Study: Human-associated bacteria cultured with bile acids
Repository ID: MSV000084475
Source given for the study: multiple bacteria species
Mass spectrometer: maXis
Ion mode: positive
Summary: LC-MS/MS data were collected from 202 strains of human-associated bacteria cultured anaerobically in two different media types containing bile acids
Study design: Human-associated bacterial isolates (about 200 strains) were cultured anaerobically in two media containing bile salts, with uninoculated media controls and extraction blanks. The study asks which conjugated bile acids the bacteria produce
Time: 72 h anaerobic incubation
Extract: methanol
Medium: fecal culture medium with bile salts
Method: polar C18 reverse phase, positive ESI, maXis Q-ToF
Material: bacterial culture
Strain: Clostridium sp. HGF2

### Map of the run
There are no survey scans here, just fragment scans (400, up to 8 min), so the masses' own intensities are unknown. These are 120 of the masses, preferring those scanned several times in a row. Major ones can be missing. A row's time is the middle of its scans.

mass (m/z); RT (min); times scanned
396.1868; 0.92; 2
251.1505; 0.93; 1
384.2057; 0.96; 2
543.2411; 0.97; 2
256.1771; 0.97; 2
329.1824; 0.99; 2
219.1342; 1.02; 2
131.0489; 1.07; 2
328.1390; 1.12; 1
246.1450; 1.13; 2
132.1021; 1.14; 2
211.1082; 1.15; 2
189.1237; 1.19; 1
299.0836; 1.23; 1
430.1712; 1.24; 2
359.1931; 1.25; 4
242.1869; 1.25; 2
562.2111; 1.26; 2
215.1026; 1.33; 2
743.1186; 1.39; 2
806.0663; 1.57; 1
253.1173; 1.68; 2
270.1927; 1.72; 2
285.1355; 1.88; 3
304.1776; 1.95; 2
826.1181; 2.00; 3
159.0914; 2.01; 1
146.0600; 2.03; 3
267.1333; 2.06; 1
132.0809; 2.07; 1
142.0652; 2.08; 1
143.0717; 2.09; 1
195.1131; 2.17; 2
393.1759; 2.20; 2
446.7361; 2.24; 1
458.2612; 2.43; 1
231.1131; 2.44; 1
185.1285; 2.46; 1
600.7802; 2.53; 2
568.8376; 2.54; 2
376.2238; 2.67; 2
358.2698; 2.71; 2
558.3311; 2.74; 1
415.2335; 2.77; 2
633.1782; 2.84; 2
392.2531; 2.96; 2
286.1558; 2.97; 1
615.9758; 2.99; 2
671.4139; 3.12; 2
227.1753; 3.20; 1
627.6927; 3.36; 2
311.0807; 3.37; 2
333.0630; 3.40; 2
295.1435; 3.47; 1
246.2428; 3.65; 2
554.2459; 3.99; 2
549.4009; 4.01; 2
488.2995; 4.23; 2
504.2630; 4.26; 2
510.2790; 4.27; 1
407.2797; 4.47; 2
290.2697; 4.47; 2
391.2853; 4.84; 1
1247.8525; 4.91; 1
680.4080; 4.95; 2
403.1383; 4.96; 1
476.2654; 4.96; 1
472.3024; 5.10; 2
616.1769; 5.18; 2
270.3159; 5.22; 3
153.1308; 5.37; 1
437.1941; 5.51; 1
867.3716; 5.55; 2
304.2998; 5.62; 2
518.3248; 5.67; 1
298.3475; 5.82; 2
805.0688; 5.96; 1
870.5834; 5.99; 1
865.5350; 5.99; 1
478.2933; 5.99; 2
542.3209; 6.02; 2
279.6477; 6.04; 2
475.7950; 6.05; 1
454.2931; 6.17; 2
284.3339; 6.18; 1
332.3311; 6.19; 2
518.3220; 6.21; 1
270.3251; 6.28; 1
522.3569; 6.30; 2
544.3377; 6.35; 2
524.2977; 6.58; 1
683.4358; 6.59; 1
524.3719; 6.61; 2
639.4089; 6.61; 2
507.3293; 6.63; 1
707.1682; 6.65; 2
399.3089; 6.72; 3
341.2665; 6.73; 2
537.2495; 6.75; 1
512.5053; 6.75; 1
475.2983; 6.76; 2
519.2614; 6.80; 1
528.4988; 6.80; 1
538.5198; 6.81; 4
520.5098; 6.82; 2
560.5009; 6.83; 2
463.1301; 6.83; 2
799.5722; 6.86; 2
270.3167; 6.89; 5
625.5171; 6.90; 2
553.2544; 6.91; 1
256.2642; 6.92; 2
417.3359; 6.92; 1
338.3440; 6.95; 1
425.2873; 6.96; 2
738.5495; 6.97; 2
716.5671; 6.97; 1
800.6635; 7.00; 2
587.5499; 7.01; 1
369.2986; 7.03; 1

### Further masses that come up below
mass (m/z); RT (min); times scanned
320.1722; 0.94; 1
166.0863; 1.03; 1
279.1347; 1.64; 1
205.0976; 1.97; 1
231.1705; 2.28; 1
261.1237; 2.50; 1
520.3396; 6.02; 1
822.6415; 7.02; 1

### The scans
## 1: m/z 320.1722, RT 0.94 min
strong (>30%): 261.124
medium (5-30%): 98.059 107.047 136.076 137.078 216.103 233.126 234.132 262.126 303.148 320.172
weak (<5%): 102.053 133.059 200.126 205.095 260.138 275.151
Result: [M+H]+ of C15H21N5O3; a weak lead is N=C(N)NCCCC1NC(=O)C(Cc2ccc(O)cc2)NC1=O or something close to it. (p = 0.64).
Peaks: 320.172 C15H22N5O3+ precursor; 275.151 C14H19N4O2+ (CH3NO lost); 261.124 C14H17N2O3+ (CH5N3 lost); 260.138 C14H18N3O2+ (CH4N2O lost); 233.126 C11H15N5O+•; 98.059 C5H8NO+

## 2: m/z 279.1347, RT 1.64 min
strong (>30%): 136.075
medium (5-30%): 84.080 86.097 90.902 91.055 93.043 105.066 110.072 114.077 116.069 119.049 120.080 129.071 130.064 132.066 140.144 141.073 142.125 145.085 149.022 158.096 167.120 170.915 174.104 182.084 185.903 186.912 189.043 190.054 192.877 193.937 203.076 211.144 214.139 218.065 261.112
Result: [M+H]+ of C14H18N2O4; a weak lead is tyrosyl-proline, NC(Cc1ccc(O)cc1)C(=O)N1CCCC1C(=O)O or something close to it. A better scan would help confirm this. (p = 0.53).
Candidates for C14H18N2O4 [M+H]+, with the chance of each: 0.16 tyrosyl-proline, NC(Cc1ccc(O)cc1)C(=O)N1CCCC1C(=O)O; 0.84 none of these
Peaks: 174.104 C12H14O+•; 158.096 C11H12N+; 149.022 C8H5O3+; 145.085 C7H13O3+; 136.075 C8H10NO+; 130.064 C9H8N+; 120.080 C8H10N+; 119.049 C8H7O+; 116.069 C5H10NO2+; 105.066 C3H9N2O2+; 91.055 C7H7+; 86.097 C5H12N+; 84.080 C5H10N+

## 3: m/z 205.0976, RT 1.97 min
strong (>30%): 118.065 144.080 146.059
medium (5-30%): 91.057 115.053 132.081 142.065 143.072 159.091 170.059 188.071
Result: [M+H]+ of Tryptophan (C11H12N2O2); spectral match. NC(Cc1c[nH]c2ccccc12)C(=O)O.
Peaks: 188.071 C11H10NO2+ (NH3 lost); 170.059 C11H8NO+ (H2O + NH3 lost); 159.091 C10H11N2+ tryptophan immonium; 146.059 C9H8NO+ (C2H5NO lost); 144.080 C10H10N+ (CH3NO2 lost); 143.072 C10H9N+•; 142.065 C10H8N+ (CH5NO2 lost); 132.081 C9H10N+ (C2H3NO2 lost); 118.065 C8H8N+ (C3H5NO2 lost); 115.053 C9H7+ (C2H6N2O2 lost)

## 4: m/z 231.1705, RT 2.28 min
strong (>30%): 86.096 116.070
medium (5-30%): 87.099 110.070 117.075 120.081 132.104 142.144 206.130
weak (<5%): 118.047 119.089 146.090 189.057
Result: [M+H]+ of C11H22N2O3; a weak lead is H-Ile-Val-OH, CCC(C)C(N)C(=O)NC(C(=O)O)C(C)C or something close to it. A better scan would help confirm this. (p = 0.55).
Candidates for C11H22N2O3 [M+H]+, with the chance of each: 0.10 H-Ile-Val-OH, CCC(C)C(N)C(=O)NC(C(=O)O)C(C)C; 0.08 Leucylvaline, CC(C)CC(N)C(=O)NC(C(=O)O)C(C)C; 0.82 none of these
Peaks: 120.081 C8H10N+; 116.070 C5H10NO2+; 86.096 C5H12N+

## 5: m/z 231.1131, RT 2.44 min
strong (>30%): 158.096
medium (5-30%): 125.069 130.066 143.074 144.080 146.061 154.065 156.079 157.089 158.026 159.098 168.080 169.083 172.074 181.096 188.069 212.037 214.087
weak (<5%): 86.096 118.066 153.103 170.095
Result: [M+H]+ of C13H14N2O2; probably Tetrahydroharman-3-carboxylic acid, CC1NC(C(=O)O)Cc2c1[nH]c1ccccc21 or a near isomer. A better scan would help confirm this. (p = 0.72).
Candidates for C13H14N2O2 [M+H]+, with the chance of each: 0.48 Tetrahydroharman-3-carboxylic acid, CC1NC(C(=O)O)Cc2c1[nH]c1ccccc21; 0.04 CC1c2c([nH]c3ccccc23)CNC1C(=O)O; 0.04 CC1NCC(C(=O)O)c2c1[nH]c1ccccc21; 0.44 none of these
Peaks: 181.096 C9H13N2O2+ (C4H2 lost); 172.074 C11H10NO+ (C2H5NO lost); 168.080 C12H10N+ (CH5NO2 lost); 158.096 C11H12N+ (C2H3NO2 lost); 154.065 C11H8N+ (C2H7NO2 lost); 144.080 C10H10N+ (C3H5NO2 lost)

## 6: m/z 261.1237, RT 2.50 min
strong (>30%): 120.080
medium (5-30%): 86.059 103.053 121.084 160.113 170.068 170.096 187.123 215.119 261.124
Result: [M+H]+ of C14H16N2O3; best candidate, uncertain: cyclo(Phe-4-Hyp), O=C1C(Cc2ccccc2)N=C(O)C2CC(O)CN12. (p = 0.53). Class: Carboxylic acids and derivatives.
Candidates for C14H16N2O3 [M+H]+, with the chance of each: 0.53 cyclo(Phe-4-Hyp), O=C1C(Cc2ccccc2)N=C(O)C2CC(O)CN12; 0.12 cyclo(-L-Phe-D-6-Hyp), O=C1C(Cc2ccccc2)N=C(O)C2(O)CCCN12; 0.07 3S-hydroxylcyclo(S-Pro-S-Phe), O=C1NC(Cc2ccccc2)C(=O)N2C(O)CCC12; 0.04 O=C1NC(Cc2ccccc2)C(=O)N2CCC(O)C12; 0.24 none of these
Peaks: 261.124 C14H17N2O3+ precursor; 170.096 C12H12N+ (C2H5NO3 lost); 170.068 C7H10N2O3+•; 120.080 C8H10N+; 103.053 C8H7+; 86.059 C4H8NO+

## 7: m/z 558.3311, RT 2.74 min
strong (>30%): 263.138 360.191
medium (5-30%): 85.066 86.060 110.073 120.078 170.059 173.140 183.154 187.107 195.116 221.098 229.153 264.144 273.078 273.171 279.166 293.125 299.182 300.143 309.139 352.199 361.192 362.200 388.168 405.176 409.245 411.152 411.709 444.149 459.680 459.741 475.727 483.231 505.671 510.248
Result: [M+H]+ of C29H43N5O6; a weak lead is CC(C)C(N)C(=O)NC(C(=O)N1CCCC1C(=O)N1CCCC1C(=O)NC(Cc1ccccc1)C(=O)O)C(C)C or something close to it. (p = 0.68). Class: Polypeptides. A better scan would help confirm this.
Peaks: 405.176 C19H25N4O6+; 362.200 C14H28N5O6+; 360.191 C19H26N3O4+; 352.199 C21H26N3O2+; 299.182 C14H25N3O4+•; 279.166 C10H23N4O5+; 273.171 C15H21N4O+; 263.138 C14H19N2O3+; 229.153 C11H21N2O3+; 195.116 C15H15+; 187.107 C8H15N2O3+; 173.140 C7H17N4O+; 170.059 C11H8NO+; 86.060 C4H8NO+

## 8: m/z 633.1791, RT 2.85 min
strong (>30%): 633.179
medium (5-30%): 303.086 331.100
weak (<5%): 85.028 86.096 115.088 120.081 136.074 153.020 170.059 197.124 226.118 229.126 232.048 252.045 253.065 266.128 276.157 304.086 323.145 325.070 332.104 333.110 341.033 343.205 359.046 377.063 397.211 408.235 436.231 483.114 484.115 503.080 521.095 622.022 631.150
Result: [M+Na]+ of C28H34O15; probably Hesperidin, COc1ccc(C2CC(=O)c3c(O)cc(OC4OC(COC5OC(C)C(O)C(O)C5O)C(O)C(O)C4O)cc3O2)cc1O or a near isomer. (p = 0.84).
Candidates for C28H34O15 [M+Na]+, with the chance of each: 0.29 Hesperidin, COc1ccc(C2CC(=O)c3c(O)cc(OC4OC(COC5OC(C)C(O)C(O)C5O)C(O)C(O)C4O)cc3O2)cc1O; 0.10 Neohesperidin, COc1ccc(C2CC(=O)c3c(O)cc(OC4OC(CO)C(O)C(O)C4OC4OC(C)C(O)C(O)C4O)cc3O2)cc1O; 0.04 COc1cc(C2CC(=O)c3c(O)cc(OC4OC(CO)C(O)C(O)C4OC4OC(C)C(O)C(O)C4O)cc3O2)ccc1O; 0.57 none of these
Peaks: 633.179 C28H34NaO15+ precursor; 503.080 C21H20NaO13+; 483.114 C21H23O13+; 377.063 C19H14NaO7+; 359.046 C10H15O14+; 325.070 C18H13O6+; 323.145 C15H24NaO6+; 303.086 C16H15O6+; 85.028 C4H5O2+

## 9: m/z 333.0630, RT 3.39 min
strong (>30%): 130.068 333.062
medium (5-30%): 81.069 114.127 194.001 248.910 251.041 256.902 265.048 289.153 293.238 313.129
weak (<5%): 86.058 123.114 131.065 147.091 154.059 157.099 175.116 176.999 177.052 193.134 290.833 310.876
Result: [M+Na]+ of C12H14N4O4S; probably Sulfadimethoxine, COc1cc(NS(=O)(=O)c2ccc(N)cc2)nc(OC)n1 or a near isomer. Another ion of the same compound would help confirm this. (p = 0.78).
Peaks: 333.062 C12H14N4NaO4S+ precursor; 194.001 C7H4N3O2S+; 177.052 C8H10NaO3+; 154.059 C4H9N3NaO2+; 147.091 C9H11N2+; 130.068 C6H12NS+; 81.069 C6H9+

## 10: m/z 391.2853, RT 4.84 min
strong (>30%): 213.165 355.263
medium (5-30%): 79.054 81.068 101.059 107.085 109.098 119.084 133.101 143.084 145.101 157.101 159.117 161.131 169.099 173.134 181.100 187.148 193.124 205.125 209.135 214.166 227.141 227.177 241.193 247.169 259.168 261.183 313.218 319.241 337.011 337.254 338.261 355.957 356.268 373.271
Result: [M+H-H2O]+ of C24H40O5: cholic acid, CC(CCC(=O)O)C1CCC2C3C(O)CC4CC(O)CCC4(C)C3CC(O)C12C, or an isomer much like it. (p = 0.93).
Candidates, with the chance of each: 0.48 cholic acid, CC(CCC(=O)O)C1CCC2C3C(O)CC4CC(O)CCC4(C)C3CC(O)C12C as [M+H-H2O]+; 0.19 Apocholic acid, CC(CCC(=O)O)C1CCC2=C3CCC4CC(O)CCC4(C)C3CC(O)C21C as [M+H]+; 0.04 1,3,12-Trihydroxycholan-24-oic acid, CC(CCC(=O)O)C1CCC2C3CCC4CC(O)CC(O)C4(C)C3CC(O)C12C as [M+H-H2O]+; 0.04 3alpha,12alpha,15alpha-Trihydroxy-5beta-cholan-24-oic Acid, CC(CCC(=O)O)C1CC(O)C2C3CCC4CC(O)CCC4(C)C3CC(O)C12C as [M+H-H2O]+; 0.25 none of these
Peaks: 373.271 C24H37O3+ (H2O lost); 355.263 C24H35O2+ (2 H2O lost); 319.241 C24H31+; 261.183 C17H25O2+; 259.168 C17H23O2+; 247.169 C16H23O2+; 241.193 C18H25+; 187.148 C14H19+; 181.100 C14H13+; 161.131 C12H17+; 159.117 C12H15+; 157.101 C12H13+; 145.101 C11H13+; 143.084 C11H11+; 133.101 C10H13+; 119.084 C9H11+; 107.085 C8H11+; 101.059 C5H9O2+; 79.054 C6H7+

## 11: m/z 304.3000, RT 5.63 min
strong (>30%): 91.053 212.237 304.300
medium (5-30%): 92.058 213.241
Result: [M]+ of C21H38N: Benzododecinium, CCCCCCCCCCCC[N+](C)(C)Cc1ccccc1, or an isomer much like it. (p = 0.97).
Peaks: 304.300 C21H38N+ precursor; 212.237 C14H30N+ (C7H8 lost); 91.053 C7H7+

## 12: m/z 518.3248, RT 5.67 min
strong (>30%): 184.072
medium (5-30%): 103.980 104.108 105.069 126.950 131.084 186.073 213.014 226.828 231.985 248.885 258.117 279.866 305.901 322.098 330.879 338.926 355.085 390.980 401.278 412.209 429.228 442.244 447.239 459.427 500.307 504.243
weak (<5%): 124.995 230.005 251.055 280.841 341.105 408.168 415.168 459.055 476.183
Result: A weak lead: LPC 18:3, C26H48NO7P, [M+H]+. (p = 0.59).
Peaks: 429.228 C21H36NO6P+•; 401.278 C22H42O4P+; 213.014 C5H10O7P+; 184.072 C5H15NO4P+; 131.084 C10H11+; 105.069 C8H9+

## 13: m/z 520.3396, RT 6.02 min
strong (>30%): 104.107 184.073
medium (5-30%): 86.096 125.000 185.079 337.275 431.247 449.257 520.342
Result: Lipid: LPC 18:2 (C26H50NO7P, [M+H]+). The chain is known only by its carbons and double bonds.
Peaks: 520.342 C26H51NO7P+ precursor; 184.073 C5H15NO4P+; 125.000 C2H6O4P+; 104.107 C5H14NO+; 86.096 C5H12N+

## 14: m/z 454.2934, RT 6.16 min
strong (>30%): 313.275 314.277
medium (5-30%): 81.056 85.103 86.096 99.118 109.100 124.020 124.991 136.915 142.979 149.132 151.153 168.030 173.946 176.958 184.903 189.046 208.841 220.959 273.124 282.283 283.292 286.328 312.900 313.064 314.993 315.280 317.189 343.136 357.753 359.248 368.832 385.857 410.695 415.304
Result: [M+H]+ of LPE 16:0, C21H44NO7P (rule-based lipid annotation).
Peaks: 149.132 C11H17+; 109.100 C8H13+

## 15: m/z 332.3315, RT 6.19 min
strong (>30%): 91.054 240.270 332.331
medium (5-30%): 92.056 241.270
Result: [M]+ of C23H42N; probably Benzyl-dimethyl-tetradecylammonium, CCCCCCCCCCCCCC[N+](C)(C)Cc1ccccc1 or a near isomer. A better scan would help confirm this. (p = 0.83).
Candidates for C23H42N [M]+, with the chance of each: 0.35 Benzyl-dimethyl-tetradecylammonium, CCCCCCCCCCCCCC[N+](C)(C)Cc1ccccc1; 0.03 benzyl-dodecyl-methyl-propylazanium, CCCCCCCCCCCC[N+](C)(CCC)Cc1ccccc1; 0.62 none of these
Peaks: 332.331 C23H42N+ precursor; 91.054 C7H7+

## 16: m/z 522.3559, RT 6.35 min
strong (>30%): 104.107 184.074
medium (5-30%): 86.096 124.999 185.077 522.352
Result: lysophosphatidylcholine; LPC 18:1; C26H52NO7P; [M+H]+. The chain is known only by its carbons and double bonds.
Peaks: 522.352 C26H53NO7P+ precursor; 184.074 C5H15NO4P+; 124.999 C2H6O4P+; 104.107 C5H14NO+; 86.096 C5H12N+

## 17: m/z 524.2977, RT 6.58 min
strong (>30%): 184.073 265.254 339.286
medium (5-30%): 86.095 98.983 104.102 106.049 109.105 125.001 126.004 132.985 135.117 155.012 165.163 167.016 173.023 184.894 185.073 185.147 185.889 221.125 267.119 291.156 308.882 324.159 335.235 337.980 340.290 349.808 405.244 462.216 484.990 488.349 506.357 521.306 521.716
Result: A weak lead: LPS 18:1, C24H46NO9P, [M+H]+. (p = 0.59).
Peaks: 339.286 C21H39O3+; 335.235 C17H36O4P+; 184.073 C5H15NO4P+; 165.163 C12H21+; 135.117 C10H15+; 106.049 C3H8NO3+; 98.983 H4O4P+

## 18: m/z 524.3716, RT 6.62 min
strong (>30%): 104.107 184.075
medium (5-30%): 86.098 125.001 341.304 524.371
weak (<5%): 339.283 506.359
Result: Level 3: C26H54NO7P | [M+H]+ | LPC 18:0 or isomer. The spectrum gives chain length, not branching or attachment site.
Peaks: 524.371 C26H55NO7P+ precursor; 506.359 C26H53NO6P+ (H2O lost); 341.304 C21H41O3+; 104.107 C5H14NO+

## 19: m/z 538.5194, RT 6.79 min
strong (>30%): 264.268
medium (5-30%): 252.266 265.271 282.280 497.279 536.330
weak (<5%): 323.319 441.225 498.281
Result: Lipid: Cer 18:1;O2/16:0 (C34H67NO3, [M+H]+). Double-bond positions are not determined.
Peaks: 264.268 C18H34N+; 252.266 C17H34N+

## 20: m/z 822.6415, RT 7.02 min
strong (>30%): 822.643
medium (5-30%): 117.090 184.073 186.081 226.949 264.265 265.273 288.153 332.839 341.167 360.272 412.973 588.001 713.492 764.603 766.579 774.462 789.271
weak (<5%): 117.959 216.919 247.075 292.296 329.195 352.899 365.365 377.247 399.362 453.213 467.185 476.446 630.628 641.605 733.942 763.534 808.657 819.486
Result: [M+H]+ of PC O-40:5, C48H88NO7P (rule-based lipid annotation). Only the total of carbons and double bonds is known.
Peaks: 822.643 C48H89NO7P+ precursor; 764.603 C46H85O6P+•; 476.446 C31H58NO2+; 399.362 C28H47O+; 377.247 C26H33O2+; 247.075 C17H11O2+; 184.073 C5H15NO4P+; 117.090 C6H13O2+

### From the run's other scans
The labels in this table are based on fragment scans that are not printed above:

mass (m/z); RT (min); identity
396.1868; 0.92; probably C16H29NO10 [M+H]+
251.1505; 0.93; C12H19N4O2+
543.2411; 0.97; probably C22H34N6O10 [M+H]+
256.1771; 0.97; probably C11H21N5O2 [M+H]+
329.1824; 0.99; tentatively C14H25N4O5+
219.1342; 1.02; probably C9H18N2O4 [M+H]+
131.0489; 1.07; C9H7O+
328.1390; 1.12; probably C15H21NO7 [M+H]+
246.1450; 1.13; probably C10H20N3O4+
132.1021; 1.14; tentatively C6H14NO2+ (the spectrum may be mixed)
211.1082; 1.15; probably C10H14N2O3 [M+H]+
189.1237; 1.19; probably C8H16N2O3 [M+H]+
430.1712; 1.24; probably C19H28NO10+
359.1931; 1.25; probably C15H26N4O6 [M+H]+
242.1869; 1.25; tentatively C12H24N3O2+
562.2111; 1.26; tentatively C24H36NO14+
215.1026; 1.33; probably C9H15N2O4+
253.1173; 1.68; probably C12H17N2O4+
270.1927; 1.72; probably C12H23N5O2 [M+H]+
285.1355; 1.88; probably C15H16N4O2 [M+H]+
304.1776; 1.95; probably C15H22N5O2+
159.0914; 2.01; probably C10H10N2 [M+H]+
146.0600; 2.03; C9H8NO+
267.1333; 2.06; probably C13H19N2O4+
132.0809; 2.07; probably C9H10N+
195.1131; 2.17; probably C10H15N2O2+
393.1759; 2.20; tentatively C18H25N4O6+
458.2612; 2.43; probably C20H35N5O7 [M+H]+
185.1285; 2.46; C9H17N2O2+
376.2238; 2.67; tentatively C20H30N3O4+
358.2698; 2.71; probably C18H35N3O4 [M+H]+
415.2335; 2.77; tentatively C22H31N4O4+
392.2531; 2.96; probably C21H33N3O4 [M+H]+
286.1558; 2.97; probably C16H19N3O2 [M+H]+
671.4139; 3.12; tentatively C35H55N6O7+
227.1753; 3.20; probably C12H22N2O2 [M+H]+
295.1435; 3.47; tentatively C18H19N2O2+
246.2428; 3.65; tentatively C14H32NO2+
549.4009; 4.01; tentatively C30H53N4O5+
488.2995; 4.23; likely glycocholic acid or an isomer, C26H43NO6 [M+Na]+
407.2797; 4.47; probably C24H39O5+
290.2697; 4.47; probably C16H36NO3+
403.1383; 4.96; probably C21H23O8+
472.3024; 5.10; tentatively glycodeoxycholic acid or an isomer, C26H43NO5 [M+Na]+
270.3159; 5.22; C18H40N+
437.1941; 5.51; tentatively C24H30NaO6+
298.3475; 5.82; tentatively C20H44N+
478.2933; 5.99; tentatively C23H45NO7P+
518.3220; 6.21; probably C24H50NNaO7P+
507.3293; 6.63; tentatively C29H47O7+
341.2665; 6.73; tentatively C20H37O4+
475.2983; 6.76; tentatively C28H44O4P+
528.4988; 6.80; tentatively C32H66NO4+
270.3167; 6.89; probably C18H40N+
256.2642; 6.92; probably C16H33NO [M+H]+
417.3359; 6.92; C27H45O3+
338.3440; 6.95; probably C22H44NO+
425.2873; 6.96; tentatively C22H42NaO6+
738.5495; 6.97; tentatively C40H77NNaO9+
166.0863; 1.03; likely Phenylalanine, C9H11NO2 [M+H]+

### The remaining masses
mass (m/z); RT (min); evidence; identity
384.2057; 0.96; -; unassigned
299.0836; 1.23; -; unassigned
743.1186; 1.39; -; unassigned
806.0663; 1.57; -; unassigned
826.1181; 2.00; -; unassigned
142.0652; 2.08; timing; probably [M+H-NH3]+ of the molecule that gives 159.0914 (C10H10N2)
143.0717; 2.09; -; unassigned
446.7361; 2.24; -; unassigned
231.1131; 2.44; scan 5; likely Tetrahydroharman-3-carboxylic acid or an isomer, C13H14N2O2 [M+H]+
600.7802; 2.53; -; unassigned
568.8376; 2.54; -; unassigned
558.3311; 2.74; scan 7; tentatively CC(C)C(N)C(=O)NC(C(=O)N1CCCC1C(=O)N1CCCC1C(=O)NC(Cc1ccccc1)C(=O)O)C(C)C or an isomer, C29H43N5O6 [M+H]+
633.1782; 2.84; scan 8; likely Hesperidin or an isomer, C28H34O15 [M+Na]+
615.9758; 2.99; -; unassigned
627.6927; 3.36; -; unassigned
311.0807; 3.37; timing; probably [M+H]+ of the molecule that gives 333.0630 (likely Sulfadimethoxine or an isomer), often an added standard
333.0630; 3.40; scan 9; likely Sulfadimethoxine or an isomer, C12H14N4O4S [M+Na]+, often an added standard
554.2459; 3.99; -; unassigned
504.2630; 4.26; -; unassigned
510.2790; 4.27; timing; probably [M+2Na-H]+ of the molecule that gives 488.2995 (likely glycocholic acid or an isomer)
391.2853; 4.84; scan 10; cholic acid or an isomer, C24H40O5 [M+H-H2O]+
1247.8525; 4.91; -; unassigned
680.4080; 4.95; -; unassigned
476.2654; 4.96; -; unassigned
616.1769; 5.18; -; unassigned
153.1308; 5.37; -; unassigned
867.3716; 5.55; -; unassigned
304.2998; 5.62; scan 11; Benzododecinium or an isomer, C21H38N [M]+, usually a lab contaminant
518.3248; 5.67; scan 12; tentatively LPC 18:3, C26H48NO7P [M+H]+
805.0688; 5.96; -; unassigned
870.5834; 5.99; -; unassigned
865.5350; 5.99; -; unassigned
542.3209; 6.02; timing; probably [M+Na]+ of the molecule that gives 520.3396 (LPC 18:2)
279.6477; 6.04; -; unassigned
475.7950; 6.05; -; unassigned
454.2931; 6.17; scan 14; LPE 16:0, C21H44NO7P [M+H]+
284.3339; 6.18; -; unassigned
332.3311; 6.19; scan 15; likely Benzyl-dimethyl-tetradecylammonium or an isomer, C23H42N [M]+, usually a lab contaminant
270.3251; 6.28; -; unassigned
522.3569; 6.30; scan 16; LPC 18:1, C26H52NO7P [M+H]+
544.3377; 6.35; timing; probably [M+Na]+ of the molecule that gives 522.3569 (LPC 18:1)
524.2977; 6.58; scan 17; tentatively LPS 18:1, C24H46NO9P [M+H]+
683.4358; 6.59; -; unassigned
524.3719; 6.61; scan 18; tentatively LPC 18:0 or an isomer, C26H54NO7P [M+H]+
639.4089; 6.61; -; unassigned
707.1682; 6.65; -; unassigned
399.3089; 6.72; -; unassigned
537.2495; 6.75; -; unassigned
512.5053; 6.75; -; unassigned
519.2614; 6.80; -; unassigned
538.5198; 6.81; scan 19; Cer 18:1;O2/16:0, C34H67NO3 [M+H]+
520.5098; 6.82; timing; probably [M+H-H2O]+ of the molecule that gives 538.5198 (Cer 18:1;O2/16:0)
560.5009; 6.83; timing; probably [M+Na]+ of the molecule that gives 538.5198 (Cer 18:1;O2/16:0)
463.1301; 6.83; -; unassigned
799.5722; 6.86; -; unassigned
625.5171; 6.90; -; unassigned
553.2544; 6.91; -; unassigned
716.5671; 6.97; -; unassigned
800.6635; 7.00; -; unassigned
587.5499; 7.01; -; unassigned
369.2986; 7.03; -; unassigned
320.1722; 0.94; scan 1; tentatively N=C(N)NCCCC1NC(=O)C(Cc2ccc(O)cc2)NC1=O or an isomer, C15H21N5O3 [M+H]+
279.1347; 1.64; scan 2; tentatively tyrosyl-proline or an isomer, C14H18N2O4 [M+H]+
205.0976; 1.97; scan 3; putatively Tryptophan, C11H12N2O2 [M+H]+
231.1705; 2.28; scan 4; tentatively H-Ile-Val-OH or an isomer, C11H22N2O3 [M+H]+
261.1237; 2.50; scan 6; tentatively cyclo(Phe-4-Hyp), C14H16N2O3 [M+H]+
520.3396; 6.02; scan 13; LPC 18:2, C26H50NO7P [M+H]+
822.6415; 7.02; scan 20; PC O-40:5, C48H88NO7P [M+H]+

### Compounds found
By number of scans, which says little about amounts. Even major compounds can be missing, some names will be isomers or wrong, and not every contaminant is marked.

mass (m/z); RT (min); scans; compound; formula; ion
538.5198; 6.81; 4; Cer 18:1;O2/16:0; C34H67NO3; [M+H]+
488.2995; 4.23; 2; likely glycocholic acid or an isomer; C26H43NO6; [M+Na]+
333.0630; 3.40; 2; likely Sulfadimethoxine or an isomer, often an added standard; C12H14N4O4S; [M+Na]+
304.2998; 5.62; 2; Benzododecinium or an isomer, usually a lab contaminant; C21H38N; [M]+
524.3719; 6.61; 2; tentatively LPC 18:0 or an isomer; C26H54NO7P; [M+H]+
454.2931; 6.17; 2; LPE 16:0; C21H44NO7P; [M+H]+
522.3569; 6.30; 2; LPC 18:1; C26H52NO7P; [M+H]+
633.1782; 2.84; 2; likely Hesperidin or an isomer; C28H34O15; [M+Na]+
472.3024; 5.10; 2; tentatively glycodeoxycholic acid or an isomer; C26H43NO5; [M+Na]+
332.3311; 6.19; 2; likely Benzyl-dimethyl-tetradecylammonium or an isomer, usually a lab contaminant; C23H42N; [M]+
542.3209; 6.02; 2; LPC 18:2; C26H50NO7P; probably [M+Na]+
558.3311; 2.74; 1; tentatively CC(C)C(N)C(=O)NC(C(=O)N1CCCC1C(=O)N1CCCC1C(=O)NC(Cc1ccccc1)C(=O)O)C(C)C or an isomer; C29H43N5O6; [M+H]+
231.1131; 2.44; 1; likely Tetrahydroharman-3-carboxylic acid or an isomer; C13H14N2O2; [M+H]+
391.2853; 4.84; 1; cholic acid or an isomer; C24H40O5; [M+H-H2O]+
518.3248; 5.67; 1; tentatively LPC 18:3; C26H48NO7P; [M+H]+
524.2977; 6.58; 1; tentatively LPS 18:1; C24H46NO9P; [M+H]+
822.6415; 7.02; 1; PC O-40:5; C48H88NO7P; [M+H]+
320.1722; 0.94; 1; tentatively N=C(N)NCCCC1NC(=O)C(Cc2ccc(O)cc2)NC1=O or an isomer; C15H21N5O3; [M+H]+
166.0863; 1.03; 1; likely Phenylalanine; C9H11NO2; [M+H]+
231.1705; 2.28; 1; tentatively H-Ile-Val-OH or an isomer; C11H22N2O3; [M+H]+
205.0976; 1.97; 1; putatively Tryptophan; C11H12N2O2; [M+H]+
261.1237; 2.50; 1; tentatively cyclo(Phe-4-Hyp); C14H16N2O3; [M+H]+
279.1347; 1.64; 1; tentatively tyrosyl-proline or an isomer; C14H18N2O4; [M+H]+